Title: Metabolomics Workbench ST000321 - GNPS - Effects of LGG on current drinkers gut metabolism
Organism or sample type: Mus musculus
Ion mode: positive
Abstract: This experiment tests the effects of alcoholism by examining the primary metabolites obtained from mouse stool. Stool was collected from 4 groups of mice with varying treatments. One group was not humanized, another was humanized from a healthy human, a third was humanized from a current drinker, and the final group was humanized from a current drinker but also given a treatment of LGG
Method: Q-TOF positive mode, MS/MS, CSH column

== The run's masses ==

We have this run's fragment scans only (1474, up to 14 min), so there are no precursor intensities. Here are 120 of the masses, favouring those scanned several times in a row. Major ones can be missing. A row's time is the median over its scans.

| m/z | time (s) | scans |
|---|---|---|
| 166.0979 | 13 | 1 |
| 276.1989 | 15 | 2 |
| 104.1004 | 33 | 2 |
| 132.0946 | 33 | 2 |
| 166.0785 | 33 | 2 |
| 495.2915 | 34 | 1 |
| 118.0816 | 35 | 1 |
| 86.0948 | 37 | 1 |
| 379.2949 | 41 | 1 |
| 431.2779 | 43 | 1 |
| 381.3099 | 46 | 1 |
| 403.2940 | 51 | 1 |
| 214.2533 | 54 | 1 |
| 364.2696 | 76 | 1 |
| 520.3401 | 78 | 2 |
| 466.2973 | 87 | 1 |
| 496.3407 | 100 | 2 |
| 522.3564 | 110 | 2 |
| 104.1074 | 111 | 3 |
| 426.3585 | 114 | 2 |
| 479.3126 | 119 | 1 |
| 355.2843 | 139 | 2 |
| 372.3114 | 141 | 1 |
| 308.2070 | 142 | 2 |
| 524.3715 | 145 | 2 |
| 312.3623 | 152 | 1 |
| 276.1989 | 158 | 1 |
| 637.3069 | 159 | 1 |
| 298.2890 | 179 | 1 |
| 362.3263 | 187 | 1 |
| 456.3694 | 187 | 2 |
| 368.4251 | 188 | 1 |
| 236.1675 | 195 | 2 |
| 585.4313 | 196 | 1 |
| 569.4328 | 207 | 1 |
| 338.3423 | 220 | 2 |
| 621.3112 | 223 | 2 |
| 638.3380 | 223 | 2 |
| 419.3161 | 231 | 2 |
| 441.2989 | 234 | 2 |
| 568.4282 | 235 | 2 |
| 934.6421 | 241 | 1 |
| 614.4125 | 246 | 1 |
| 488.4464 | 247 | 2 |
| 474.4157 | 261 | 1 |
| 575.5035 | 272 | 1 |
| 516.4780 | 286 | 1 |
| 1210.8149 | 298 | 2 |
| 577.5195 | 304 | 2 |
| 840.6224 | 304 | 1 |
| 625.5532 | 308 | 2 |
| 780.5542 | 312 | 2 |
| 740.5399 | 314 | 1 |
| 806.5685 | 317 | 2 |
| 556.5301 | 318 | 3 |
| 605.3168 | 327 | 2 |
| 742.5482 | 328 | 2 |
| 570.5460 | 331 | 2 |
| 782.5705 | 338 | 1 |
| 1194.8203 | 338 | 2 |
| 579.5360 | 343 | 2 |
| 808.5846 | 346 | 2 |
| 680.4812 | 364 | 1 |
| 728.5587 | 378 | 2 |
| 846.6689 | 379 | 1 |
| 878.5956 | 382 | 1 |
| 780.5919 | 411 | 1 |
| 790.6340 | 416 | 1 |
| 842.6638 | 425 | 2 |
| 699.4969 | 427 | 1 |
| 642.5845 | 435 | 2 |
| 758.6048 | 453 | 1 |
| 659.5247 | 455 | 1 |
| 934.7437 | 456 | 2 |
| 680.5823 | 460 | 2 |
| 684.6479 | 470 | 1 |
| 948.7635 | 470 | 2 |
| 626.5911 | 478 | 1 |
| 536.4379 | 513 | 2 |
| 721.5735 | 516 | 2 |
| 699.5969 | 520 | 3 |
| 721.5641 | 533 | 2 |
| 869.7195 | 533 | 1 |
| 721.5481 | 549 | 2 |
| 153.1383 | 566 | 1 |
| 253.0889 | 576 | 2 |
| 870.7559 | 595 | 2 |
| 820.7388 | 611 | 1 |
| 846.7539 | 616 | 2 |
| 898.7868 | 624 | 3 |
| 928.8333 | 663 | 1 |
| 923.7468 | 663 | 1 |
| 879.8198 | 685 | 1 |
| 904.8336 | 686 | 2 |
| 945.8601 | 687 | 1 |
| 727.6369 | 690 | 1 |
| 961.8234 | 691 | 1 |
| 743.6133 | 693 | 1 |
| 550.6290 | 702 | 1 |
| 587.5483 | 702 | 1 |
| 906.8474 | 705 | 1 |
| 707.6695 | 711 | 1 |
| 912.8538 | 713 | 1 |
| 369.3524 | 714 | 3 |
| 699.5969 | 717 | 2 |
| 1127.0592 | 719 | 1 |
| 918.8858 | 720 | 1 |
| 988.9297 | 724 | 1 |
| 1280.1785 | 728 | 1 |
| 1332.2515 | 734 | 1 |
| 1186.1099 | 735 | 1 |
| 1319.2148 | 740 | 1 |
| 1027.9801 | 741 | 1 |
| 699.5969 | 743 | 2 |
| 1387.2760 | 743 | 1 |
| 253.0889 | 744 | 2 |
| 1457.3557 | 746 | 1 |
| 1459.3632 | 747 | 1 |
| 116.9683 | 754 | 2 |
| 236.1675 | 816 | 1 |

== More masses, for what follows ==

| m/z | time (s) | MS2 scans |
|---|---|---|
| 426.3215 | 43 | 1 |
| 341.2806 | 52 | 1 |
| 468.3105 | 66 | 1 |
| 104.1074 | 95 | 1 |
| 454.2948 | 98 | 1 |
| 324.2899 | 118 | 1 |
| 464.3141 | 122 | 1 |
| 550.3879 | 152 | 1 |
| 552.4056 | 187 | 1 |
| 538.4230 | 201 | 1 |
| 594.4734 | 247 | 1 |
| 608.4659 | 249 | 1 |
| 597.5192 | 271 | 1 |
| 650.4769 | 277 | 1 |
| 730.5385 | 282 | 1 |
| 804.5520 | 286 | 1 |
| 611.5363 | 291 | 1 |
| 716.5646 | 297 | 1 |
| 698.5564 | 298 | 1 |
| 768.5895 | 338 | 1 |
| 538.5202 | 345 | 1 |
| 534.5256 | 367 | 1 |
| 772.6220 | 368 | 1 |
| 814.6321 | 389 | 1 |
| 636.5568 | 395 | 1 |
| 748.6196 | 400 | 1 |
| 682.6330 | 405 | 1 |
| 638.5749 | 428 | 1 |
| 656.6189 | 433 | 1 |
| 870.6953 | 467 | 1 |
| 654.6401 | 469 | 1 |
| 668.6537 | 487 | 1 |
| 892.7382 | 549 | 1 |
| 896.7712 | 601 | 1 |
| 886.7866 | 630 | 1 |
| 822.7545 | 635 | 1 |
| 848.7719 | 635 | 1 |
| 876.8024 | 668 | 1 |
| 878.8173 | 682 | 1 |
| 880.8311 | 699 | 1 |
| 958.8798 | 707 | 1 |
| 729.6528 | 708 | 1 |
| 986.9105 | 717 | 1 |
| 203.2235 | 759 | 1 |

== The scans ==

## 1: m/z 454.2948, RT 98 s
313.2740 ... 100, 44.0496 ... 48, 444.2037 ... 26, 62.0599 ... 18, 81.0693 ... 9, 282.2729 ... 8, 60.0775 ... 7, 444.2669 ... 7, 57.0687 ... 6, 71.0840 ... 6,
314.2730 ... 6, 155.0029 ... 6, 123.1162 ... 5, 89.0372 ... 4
lysophosphatidylethanolamine; LPE 16:0; C21H44NO7P; [M+H]+. The spectrum gives chain length, not branching or attachment site.
Annotated peaks: 44.0496 C2H6N+; 62.0599 C2H8NO+; 81.0693 C6H9+; 123.1162 C9H15+; 313.2740 C19H37O3+

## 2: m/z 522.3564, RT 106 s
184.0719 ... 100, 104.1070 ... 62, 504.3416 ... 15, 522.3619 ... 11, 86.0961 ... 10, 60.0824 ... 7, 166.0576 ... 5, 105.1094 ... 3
Level 3: LPC 18:1 | C26H52NO7P | [M+H]+. The chain is known only by its carbons and double bonds.
Annotated peaks: 86.0961 C5H12N+; 104.1070 C5H14NO+; 184.0719 C5H15NO4P+; 504.3416 C26H51NO6P+

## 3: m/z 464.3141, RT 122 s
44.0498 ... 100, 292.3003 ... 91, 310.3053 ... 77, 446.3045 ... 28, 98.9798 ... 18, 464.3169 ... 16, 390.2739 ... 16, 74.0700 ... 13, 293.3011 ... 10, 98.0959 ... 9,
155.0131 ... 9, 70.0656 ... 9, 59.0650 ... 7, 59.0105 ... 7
Tentatively the lipid CAR 18:1 (C25H47NO4, [M+K]+). This ion alone may not settle the call.
Annotated peaks: 44.0498 C2H6N+; 70.0656 C4H8N+; 98.0959 C6H12N+; 292.3003 C20H38N+; 464.3169 C25H47KNO4+ precursor

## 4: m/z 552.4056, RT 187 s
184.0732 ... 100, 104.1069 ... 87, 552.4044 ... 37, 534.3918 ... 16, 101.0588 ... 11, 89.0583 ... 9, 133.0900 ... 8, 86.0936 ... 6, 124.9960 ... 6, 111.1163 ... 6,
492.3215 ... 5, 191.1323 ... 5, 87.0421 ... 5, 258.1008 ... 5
LPC 20:0, C28H58NO7P, [M+H]+; lysophosphatidylcholine by its class-specific fragments. The spectrum gives chain length, not branching or attachment site.
Annotated peaks: 101.0588 C5H9O2+; 104.1069 C5H14NO+; 111.1163 C8H15+; 184.0732 C5H15NO4P+; 534.3918 C28H57NO6P+; 552.4044 C28H59NO7P+ precursor

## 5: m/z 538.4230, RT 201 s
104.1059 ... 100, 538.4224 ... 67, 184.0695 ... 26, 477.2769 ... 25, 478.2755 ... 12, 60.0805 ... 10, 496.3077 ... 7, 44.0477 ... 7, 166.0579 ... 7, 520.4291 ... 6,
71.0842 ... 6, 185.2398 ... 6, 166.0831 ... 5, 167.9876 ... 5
Tentatively the lipid LPC O-20:0 (C28H60NO6P, [M+H]+).
Annotated peaks: 60.0805 C3H10N+; 104.1059 C5H14NO+; 538.4224 C28H61NO6P+ precursor

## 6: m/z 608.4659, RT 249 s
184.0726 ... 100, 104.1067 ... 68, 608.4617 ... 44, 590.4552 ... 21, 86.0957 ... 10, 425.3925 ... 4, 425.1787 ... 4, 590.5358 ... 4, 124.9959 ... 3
Lipid: LPC 24:0 (C32H66NO7P, [M+H]+).
Annotated peaks: 86.0957 C5H12N+; 104.1067 C5H14NO+; 184.0726 C5H15NO4P+; 590.4552 C32H65NO6P+; 608.4617 C32H67NO7P+ precursor

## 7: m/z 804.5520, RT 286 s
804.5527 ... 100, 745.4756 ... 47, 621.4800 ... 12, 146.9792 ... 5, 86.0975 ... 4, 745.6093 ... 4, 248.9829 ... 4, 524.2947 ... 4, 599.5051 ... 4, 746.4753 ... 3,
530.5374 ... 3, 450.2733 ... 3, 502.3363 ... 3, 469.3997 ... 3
Likely the lipid PC 36:4 (C44H80NO8P, [M+Na]+).
Annotated peaks: 450.2733 C23H42NNaO4P+; 469.3997 C30H54NaO2+; 745.4756 C41H71NaO8P+; 746.4753 C40H70NNaO8P+; 804.5527 C44H80NNaO8P+ precursor

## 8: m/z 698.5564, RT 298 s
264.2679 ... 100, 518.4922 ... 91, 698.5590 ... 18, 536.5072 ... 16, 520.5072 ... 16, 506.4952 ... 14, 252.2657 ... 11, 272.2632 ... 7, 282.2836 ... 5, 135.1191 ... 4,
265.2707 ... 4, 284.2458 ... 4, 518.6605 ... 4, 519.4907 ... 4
HexCer 18:1;O2/16:1, C40H75NO8, [M+H]+; hexosylceramide by its class-specific fragments.
Annotated peaks: 264.2679 C18H34N+; 518.4922 C34H64NO2+; 520.5072 C34H66NO2+; 698.5590 C40H76NO8+ precursor

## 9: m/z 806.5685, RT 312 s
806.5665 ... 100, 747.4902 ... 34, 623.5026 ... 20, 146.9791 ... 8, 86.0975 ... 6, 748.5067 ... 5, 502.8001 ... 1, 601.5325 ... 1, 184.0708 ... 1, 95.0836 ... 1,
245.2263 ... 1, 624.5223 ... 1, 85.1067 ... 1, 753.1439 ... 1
Likely the lipid PC 36:3 (C44H82NO8P, [M+Na]+).
Annotated peaks: 747.4902 C41H73NaO8P+; 806.5665 C44H82NNaO8P+ precursor

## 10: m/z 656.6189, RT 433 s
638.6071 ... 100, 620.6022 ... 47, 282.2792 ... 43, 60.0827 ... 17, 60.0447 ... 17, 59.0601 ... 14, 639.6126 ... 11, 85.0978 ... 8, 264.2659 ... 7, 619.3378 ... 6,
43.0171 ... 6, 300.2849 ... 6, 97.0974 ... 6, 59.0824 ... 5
Likely the lipid Cer 40:0;O4 (C40H81NO5, [M+H]+).
Annotated peaks: 43.0171 C2H3O+; 60.0447 C2H6NO+; 282.2792 C18H36NO+; 638.6071 C40H80NO4+

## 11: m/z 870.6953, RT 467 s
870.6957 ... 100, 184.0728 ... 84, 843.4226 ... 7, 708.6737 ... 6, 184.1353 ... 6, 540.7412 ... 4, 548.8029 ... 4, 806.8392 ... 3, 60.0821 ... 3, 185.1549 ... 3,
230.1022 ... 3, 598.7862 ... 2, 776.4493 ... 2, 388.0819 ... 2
[M+H]+ of PC 42:2, C50H96NO8P (rule-based lipid annotation).
Annotated peaks: 184.0728 C5H15NO4P+; 870.6957 C50H97NO8P+ precursor

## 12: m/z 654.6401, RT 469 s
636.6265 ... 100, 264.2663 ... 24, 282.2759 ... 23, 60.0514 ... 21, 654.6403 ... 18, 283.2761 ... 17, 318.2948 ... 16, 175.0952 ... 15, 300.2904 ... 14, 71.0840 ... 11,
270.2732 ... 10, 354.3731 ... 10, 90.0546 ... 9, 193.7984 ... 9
Likely the lipid Cer 41:0;O3 (C41H83NO4, [M+H]+).
Annotated peaks: 90.0546 C3H8NO2+; 175.0952 C8H15O4+; 300.2904 C18H38NO2+; 354.3731 C23H48NO+; 636.6265 C41H82NO3+; 654.6403 C41H84NO4+ precursor

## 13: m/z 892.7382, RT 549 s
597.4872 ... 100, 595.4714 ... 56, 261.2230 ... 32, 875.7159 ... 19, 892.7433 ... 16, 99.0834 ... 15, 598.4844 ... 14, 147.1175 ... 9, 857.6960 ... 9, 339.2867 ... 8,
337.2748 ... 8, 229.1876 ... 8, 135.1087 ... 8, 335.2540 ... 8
triacylglycerol; TG 54:8; C57H94O6; [M+NH4]+. Sum composition; the individual chains are not resolved.
Annotated peaks: 147.1175 C11H15+; 595.4714 C39H63O4+; 597.4872 C39H65O4+; 598.4844 C38H64NO4+; 857.6960 C57H93O5+; 892.7433 C57H98NO6+ precursor

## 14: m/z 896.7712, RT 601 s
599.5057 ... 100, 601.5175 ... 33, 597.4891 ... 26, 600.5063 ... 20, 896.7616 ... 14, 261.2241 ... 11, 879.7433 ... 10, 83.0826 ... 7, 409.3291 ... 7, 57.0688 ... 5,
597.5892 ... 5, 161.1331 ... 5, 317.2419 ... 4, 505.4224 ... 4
Level 3: TG 54:6 | C57H98O6 | [M+NH4]+. Only the total of carbons and double bonds is known.
Annotated peaks: 57.0688 C4H9+; 161.1331 C12H17+; 409.3291 C25H45O4+; 597.4891 C39H65O4+; 601.5175 C39H69O4+; 879.7433 C57H99O6+; 896.7616 C57H102NO6+ precursor

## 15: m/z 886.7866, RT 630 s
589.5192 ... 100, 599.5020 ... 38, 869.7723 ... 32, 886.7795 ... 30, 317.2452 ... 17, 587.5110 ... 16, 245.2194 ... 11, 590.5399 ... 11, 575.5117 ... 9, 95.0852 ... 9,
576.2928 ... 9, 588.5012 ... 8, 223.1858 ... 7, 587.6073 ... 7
[M+NH4]+ of TG 53:4, C56H100O6 (rule-based lipid annotation).
Annotated peaks: 95.0852 C7H11+; 589.5192 C38H69O4+; 599.5020 C39H67O4+; 886.7795 C56H104NO6+ precursor

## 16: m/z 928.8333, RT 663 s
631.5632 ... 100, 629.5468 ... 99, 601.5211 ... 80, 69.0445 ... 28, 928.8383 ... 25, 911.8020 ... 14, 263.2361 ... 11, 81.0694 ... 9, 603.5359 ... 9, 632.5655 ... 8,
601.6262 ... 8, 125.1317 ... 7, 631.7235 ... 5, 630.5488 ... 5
triacylglycerol; TG 56:4; C59H106O6; [M+NH4]+. Sum composition; the individual chains are not resolved.
Annotated peaks: 81.0694 C6H9+; 125.1317 C9H17+; 263.2361 C18H31O+; 601.6262 C42H81O+; 603.5359 C39H71O4+; 629.5468 C41H73O4+; 631.5632 C41H75O4+; 911.8020 C59H107O6+; 928.8383 C59H110NO6+ precursor

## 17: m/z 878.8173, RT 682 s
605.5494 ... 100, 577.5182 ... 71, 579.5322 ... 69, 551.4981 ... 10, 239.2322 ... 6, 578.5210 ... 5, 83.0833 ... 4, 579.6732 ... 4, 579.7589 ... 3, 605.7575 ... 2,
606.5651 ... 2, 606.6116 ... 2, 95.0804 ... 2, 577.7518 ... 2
triacylglycerol; TG 52:1; C55H104O6; [M+NH4]+. Only the total of carbons and double bonds is known.
Annotated peaks: 577.5182 C37H69O4+; 579.5322 C37H71O4+; 605.5494 C39H73O4+

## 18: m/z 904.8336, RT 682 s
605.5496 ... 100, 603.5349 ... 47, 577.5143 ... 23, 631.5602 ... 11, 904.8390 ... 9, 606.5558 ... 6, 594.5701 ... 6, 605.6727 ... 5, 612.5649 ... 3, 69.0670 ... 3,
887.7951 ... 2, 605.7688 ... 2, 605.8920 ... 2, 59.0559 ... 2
Lipid: TG 54:2 (C57H106O6, [M+NH4]+).
Annotated peaks: 603.5349 C39H71O4+; 605.5496 C39H73O4+; 904.8390 C57H110NO6+ precursor

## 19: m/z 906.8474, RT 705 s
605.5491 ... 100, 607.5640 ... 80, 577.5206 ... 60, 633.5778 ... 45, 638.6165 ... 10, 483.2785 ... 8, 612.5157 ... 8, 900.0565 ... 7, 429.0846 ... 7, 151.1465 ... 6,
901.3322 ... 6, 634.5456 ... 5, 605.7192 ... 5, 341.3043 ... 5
Lipid: TG 54:1 (C57H108O6, [M+NH4]+). Only the total of carbons and double bonds is known.
Annotated peaks: 341.3043 C21H41O3+; 577.5206 C37H69O4+; 605.5491 C39H73O4+; 607.5640 C39H75O4+; 612.5157 C36H70NO6+; 633.5778 C41H77O4+

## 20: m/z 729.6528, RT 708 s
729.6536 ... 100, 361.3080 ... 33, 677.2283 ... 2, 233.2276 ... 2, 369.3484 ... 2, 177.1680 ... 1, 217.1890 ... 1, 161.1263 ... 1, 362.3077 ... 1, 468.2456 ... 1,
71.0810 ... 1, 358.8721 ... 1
Tentatively the lipid CE 22:1 (C49H86O2, [M+Na]+). This ion alone may not settle the call.

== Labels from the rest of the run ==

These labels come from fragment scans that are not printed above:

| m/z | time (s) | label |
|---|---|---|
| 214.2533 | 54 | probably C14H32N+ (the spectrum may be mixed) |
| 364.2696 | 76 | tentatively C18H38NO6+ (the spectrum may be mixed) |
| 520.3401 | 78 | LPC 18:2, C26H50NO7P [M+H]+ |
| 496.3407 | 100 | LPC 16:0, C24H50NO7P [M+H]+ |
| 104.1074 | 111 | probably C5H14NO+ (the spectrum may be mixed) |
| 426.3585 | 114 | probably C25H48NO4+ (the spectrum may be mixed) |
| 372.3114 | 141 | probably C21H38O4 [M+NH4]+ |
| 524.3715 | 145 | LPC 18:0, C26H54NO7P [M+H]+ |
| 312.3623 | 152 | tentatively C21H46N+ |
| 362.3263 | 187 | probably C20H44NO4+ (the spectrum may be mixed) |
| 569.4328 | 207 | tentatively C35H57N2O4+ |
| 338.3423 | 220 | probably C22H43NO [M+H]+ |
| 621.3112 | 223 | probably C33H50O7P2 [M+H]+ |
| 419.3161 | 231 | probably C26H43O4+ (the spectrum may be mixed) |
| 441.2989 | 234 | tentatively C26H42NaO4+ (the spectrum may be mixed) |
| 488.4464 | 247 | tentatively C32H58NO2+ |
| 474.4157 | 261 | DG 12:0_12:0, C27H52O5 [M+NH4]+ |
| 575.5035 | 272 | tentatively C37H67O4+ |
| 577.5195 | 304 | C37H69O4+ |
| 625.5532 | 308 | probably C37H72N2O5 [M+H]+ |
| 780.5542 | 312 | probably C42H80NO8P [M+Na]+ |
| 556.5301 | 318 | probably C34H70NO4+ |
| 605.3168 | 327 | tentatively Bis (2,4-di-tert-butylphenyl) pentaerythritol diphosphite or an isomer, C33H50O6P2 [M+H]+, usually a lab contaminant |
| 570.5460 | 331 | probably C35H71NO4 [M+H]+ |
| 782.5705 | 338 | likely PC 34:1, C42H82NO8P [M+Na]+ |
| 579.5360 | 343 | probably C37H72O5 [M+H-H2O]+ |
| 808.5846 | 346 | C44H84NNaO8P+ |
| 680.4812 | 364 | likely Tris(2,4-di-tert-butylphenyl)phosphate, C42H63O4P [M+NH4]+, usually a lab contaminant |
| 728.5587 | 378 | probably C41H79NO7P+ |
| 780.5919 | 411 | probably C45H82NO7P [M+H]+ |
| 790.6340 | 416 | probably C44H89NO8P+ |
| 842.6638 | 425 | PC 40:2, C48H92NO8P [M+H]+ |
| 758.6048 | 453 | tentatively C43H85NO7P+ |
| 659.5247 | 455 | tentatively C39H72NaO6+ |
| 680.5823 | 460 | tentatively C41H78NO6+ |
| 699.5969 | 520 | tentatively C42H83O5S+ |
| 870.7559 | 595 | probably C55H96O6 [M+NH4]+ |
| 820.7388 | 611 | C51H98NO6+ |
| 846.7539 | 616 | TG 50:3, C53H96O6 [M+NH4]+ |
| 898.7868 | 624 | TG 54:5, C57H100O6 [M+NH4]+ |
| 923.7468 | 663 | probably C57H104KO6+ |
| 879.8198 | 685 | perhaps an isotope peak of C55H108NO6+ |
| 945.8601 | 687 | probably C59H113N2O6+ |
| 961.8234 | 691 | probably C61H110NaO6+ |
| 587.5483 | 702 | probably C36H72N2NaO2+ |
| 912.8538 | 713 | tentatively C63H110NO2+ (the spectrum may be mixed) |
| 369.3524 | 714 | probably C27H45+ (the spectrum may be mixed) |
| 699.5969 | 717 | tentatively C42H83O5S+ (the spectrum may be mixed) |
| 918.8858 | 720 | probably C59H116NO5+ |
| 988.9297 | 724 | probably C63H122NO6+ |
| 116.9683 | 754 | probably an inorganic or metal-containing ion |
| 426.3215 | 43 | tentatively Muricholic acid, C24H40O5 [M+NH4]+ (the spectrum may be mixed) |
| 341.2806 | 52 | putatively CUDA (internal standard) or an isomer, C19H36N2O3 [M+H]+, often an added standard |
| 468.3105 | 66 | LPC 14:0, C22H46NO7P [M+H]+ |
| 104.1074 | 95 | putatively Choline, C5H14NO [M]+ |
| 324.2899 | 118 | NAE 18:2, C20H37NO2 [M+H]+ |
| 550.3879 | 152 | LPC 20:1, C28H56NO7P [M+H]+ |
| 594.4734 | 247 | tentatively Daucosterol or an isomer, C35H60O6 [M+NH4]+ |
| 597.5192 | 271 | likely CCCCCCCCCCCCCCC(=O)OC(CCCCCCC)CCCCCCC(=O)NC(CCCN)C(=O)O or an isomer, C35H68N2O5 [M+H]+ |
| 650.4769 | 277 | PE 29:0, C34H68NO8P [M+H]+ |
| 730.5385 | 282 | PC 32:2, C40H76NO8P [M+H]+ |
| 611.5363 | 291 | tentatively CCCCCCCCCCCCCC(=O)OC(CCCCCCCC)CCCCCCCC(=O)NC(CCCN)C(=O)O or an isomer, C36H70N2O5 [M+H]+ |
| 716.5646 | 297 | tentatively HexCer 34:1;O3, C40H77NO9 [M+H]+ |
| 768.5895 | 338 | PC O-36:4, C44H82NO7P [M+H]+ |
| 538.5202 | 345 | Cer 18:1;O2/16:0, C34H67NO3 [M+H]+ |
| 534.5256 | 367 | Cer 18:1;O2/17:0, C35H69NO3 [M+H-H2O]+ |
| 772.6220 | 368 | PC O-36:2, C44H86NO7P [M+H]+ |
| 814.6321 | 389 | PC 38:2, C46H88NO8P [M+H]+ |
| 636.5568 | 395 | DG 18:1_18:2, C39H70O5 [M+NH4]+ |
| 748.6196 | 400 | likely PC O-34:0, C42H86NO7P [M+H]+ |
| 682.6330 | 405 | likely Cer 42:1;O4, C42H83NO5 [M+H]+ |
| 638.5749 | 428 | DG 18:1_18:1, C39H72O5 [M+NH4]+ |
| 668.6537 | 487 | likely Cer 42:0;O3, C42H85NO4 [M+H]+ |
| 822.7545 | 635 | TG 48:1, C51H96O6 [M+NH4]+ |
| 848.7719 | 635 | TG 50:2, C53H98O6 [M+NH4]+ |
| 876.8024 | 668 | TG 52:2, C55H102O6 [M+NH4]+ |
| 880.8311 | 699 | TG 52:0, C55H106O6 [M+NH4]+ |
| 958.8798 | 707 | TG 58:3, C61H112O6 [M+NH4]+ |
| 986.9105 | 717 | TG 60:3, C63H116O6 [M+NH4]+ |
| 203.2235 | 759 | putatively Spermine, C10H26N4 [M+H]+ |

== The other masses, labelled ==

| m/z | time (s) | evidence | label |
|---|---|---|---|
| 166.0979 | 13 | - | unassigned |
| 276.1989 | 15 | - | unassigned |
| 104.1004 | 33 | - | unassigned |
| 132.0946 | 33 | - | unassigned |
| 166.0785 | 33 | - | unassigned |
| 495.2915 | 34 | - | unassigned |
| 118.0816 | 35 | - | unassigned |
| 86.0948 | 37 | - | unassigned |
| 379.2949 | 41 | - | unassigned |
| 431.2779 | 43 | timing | probably [M+Na]+ of the molecule that gives 426.3215 (tentatively Muricholic acid) |
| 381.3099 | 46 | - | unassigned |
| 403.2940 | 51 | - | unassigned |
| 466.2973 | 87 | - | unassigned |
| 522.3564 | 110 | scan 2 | LPC 18:1, C26H52NO7P [M+H]+ |
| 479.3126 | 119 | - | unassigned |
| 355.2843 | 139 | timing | probably [M+H]+ of the molecule that gives 372.3114 (C21H38O4) |
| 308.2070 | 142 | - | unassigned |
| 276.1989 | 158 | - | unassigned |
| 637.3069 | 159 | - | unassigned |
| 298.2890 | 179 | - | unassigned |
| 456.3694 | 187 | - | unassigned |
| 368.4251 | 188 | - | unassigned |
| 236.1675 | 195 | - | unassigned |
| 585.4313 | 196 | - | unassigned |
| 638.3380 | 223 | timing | probably [M+NH4]+ of the molecule that gives 621.3112 (C33H50O7P2) |
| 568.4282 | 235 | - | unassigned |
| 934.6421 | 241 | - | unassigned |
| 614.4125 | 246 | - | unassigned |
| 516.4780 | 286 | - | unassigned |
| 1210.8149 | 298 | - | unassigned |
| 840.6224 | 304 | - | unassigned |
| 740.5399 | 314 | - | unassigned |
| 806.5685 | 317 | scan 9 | likely PC 36:3, C44H82NO8P [M+Na]+ |
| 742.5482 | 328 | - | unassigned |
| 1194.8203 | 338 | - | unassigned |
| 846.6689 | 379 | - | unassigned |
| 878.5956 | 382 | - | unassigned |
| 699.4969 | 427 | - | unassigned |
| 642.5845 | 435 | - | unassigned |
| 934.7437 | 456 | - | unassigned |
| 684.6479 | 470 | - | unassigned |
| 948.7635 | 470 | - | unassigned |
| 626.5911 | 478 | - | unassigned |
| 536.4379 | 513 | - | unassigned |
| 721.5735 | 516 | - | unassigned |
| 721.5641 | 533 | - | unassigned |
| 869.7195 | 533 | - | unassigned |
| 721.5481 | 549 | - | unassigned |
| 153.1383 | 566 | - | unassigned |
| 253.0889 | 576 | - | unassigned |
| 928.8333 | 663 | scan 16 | TG 56:4, C59H106O6 [M+NH4]+ |
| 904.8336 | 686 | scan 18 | TG 54:2, C57H106O6 [M+NH4]+ |
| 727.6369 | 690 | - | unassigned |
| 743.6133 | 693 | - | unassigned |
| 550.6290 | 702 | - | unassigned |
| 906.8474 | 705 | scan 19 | TG 54:1, C57H108O6 [M+NH4]+ |
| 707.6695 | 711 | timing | probably [M+H]+ of the molecule that gives 729.6528 (tentatively CE 22:1) |
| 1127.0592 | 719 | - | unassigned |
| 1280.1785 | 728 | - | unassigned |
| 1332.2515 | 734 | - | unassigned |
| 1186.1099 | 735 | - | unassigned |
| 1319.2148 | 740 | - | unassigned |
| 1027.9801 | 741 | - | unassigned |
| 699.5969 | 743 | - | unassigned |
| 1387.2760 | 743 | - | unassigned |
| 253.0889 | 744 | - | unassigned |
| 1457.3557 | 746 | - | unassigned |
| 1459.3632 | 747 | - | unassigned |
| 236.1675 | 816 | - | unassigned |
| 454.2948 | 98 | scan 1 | LPE 16:0, C21H44NO7P [M+H]+ |
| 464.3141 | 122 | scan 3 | tentatively CAR 18:1, C25H47NO4 [M+K]+ |
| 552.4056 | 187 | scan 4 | LPC 20:0, C28H58NO7P [M+H]+ |
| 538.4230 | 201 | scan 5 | tentatively LPC O-20:0, C28H60NO6P [M+H]+ |
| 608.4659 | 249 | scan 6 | LPC 24:0, C32H66NO7P [M+H]+ |
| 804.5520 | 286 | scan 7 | likely PC 36:4, C44H80NO8P [M+Na]+ |
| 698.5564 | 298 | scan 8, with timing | HexCer 18:1;O2/16:1, C40H75NO8 [M+H]+, though it may just be [M+H-H2O]+ of the molecule that gives 716.5646 (tentatively HexCer 34:1;O3) |
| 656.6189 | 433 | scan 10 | likely Cer 40:0;O4, C40H81NO5 [M+H]+ |
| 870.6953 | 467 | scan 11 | PC 42:2, C50H96NO8P [M+H]+ |
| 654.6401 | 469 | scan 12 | likely Cer 41:0;O3, C41H83NO4 [M+H]+ |
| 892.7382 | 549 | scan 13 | TG 54:8, C57H94O6 [M+NH4]+ |
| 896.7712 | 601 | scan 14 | TG 54:6, C57H98O6 [M+NH4]+ |
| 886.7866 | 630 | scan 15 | TG 53:4, C56H100O6 [M+NH4]+ |
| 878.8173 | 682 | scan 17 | TG 52:1, C55H104O6 [M+NH4]+ |
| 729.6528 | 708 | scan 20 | tentatively CE 22:1, C49H86O2 [M+Na]+ |

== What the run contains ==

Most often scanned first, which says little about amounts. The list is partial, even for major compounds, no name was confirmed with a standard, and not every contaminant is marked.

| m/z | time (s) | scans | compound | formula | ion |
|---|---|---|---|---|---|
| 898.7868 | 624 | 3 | TG 54:5 | C57H100O6 | [M+NH4]+ |
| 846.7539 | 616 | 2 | TG 50:3 | C53H96O6 | [M+NH4]+ |
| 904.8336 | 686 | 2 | TG 54:2 | C57H106O6 | [M+NH4]+ |
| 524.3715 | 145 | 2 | LPC 18:0 | C26H54NO7P | [M+H]+ |
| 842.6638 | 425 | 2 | PC 40:2 | C48H92NO8P | [M+H]+ |
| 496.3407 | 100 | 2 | LPC 16:0 | C24H50NO7P | [M+H]+ |
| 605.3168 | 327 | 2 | tentatively Bis (2,4-di-tert-butylphenyl) pentaerythritol diphosphite or an isomer, usually a lab contaminant | C33H50O6P2 | [M+H]+ |
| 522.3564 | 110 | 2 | LPC 18:1 | C26H52NO7P | [M+H]+ |
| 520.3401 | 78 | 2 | LPC 18:2 | C26H50NO7P | [M+H]+ |
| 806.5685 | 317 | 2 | likely PC 36:3 | C44H82NO8P | [M+Na]+ |
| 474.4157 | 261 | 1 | DG 12:0_12:0 | C27H52O5 | [M+NH4]+ |
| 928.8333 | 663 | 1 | TG 56:4 | C59H106O6 | [M+NH4]+ |
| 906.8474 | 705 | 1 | TG 54:1 | C57H108O6 | [M+NH4]+ |
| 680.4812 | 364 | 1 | likely Tris(2,4-di-tert-butylphenyl)phosphate, usually a lab contaminant | C42H63O4P | [M+NH4]+ |
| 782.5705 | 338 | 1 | likely PC 34:1 | C42H82NO8P | [M+Na]+ |
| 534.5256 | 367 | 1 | Cer 18:1;O2/17:0 | C35H69NO3 | [M+H-H2O]+ |
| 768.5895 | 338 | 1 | PC O-36:4 | C44H82NO7P | [M+H]+ |
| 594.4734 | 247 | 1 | tentatively Daucosterol or an isomer | C35H60O6 | [M+NH4]+ |
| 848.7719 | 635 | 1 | TG 50:2 | C53H98O6 | [M+NH4]+ |
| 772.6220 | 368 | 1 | PC O-36:2 | C44H86NO7P | [M+H]+ |
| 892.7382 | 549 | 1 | TG 54:8 | C57H94O6 | [M+NH4]+ |
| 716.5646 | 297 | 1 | tentatively HexCer 34:1;O3 | C40H77NO9 | [M+H]+ |
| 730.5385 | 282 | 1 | PC 32:2 | C40H76NO8P | [M+H]+ |
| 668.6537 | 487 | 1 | likely Cer 42:0;O3 | C42H85NO4 | [M+H]+ |
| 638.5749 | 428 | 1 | DG 18:1_18:1 | C39H72O5 | [M+NH4]+ |
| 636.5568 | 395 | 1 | DG 18:1_18:2 | C39H70O5 | [M+NH4]+ |
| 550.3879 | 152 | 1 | LPC 20:1 | C28H56NO7P | [M+H]+ |
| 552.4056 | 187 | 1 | LPC 20:0 | C28H58NO7P | [M+H]+ |
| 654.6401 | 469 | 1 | likely Cer 41:0;O3 | C41H83NO4 | [M+H]+ |
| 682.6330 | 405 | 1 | likely Cer 42:1;O4 | C42H83NO5 | [M+H]+ |
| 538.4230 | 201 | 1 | tentatively LPC O-20:0 | C28H60NO6P | [M+H]+ |
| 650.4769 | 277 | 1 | PE 29:0 | C34H68NO8P | [M+H]+ |
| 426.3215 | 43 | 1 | tentatively Muricholic acid (the spectrum may be mixed) | C24H40O5 | [M+NH4]+ |
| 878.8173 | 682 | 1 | TG 52:1 | C55H104O6 | [M+NH4]+ |
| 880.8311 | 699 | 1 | TG 52:0 | C55H106O6 | [M+NH4]+ |
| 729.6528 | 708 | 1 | tentatively CE 22:1 | C49H86O2 | [M+Na]+ |
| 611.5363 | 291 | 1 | tentatively CCCCCCCCCCCCCC(=O)OC(CCCCCCCC)CCCCCCCC(=O)NC(CCCN)C(=O)O or an isomer | C36H70N2O5 | [M+H]+ |
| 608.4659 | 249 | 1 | LPC 24:0 | C32H66NO7P | [M+H]+ |
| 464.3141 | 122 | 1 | tentatively CAR 18:1 | C25H47NO4 | [M+K]+ |
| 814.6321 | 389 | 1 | PC 38:2 | C46H88NO8P | [M+H]+ |
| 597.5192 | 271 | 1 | likely CCCCCCCCCCCCCCC(=O)OC(CCCCCCC)CCCCCCC(=O)NC(CCCN)C(=O)O or an isomer | C35H68N2O5 | [M+H]+ |
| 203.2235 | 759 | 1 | putatively Spermine | C10H26N4 | [M+H]+ |
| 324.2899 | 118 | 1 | NAE 18:2 | C20H37NO2 | [M+H]+ |
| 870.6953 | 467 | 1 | PC 42:2 | C50H96NO8P | [M+H]+ |
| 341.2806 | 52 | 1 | putatively CUDA (internal standard) or an isomer, often an added standard | C19H36N2O3 | [M+H]+ |
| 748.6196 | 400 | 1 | likely PC O-34:0 | C42H86NO7P | [M+H]+ |
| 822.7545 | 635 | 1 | TG 48:1 | C51H96O6 | [M+NH4]+ |
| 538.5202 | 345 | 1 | Cer 18:1;O2/16:0 | C34H67NO3 | [M+H]+ |
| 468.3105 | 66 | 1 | LPC 14:0 | C22H46NO7P | [M+H]+ |
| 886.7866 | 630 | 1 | TG 53:4 | C56H100O6 | [M+NH4]+ |
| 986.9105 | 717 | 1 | TG 60:3 | C63H116O6 | [M+NH4]+ |
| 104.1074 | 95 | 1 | putatively Choline | C5H14NO | [M]+ |
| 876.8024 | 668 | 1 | TG 52:2 | C55H102O6 | [M+NH4]+ |
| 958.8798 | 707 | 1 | TG 58:3 | C61H112O6 | [M+NH4]+ |
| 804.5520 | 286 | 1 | likely PC 36:4 | C44H80NO8P | [M+Na]+ |
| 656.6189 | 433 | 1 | likely Cer 40:0;O4 | C40H81NO5 | [M+H]+ |
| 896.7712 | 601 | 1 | TG 54:6 | C57H98O6 | [M+NH4]+ |
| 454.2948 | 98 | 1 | LPE 16:0 | C21H44NO7P | [M+H]+ |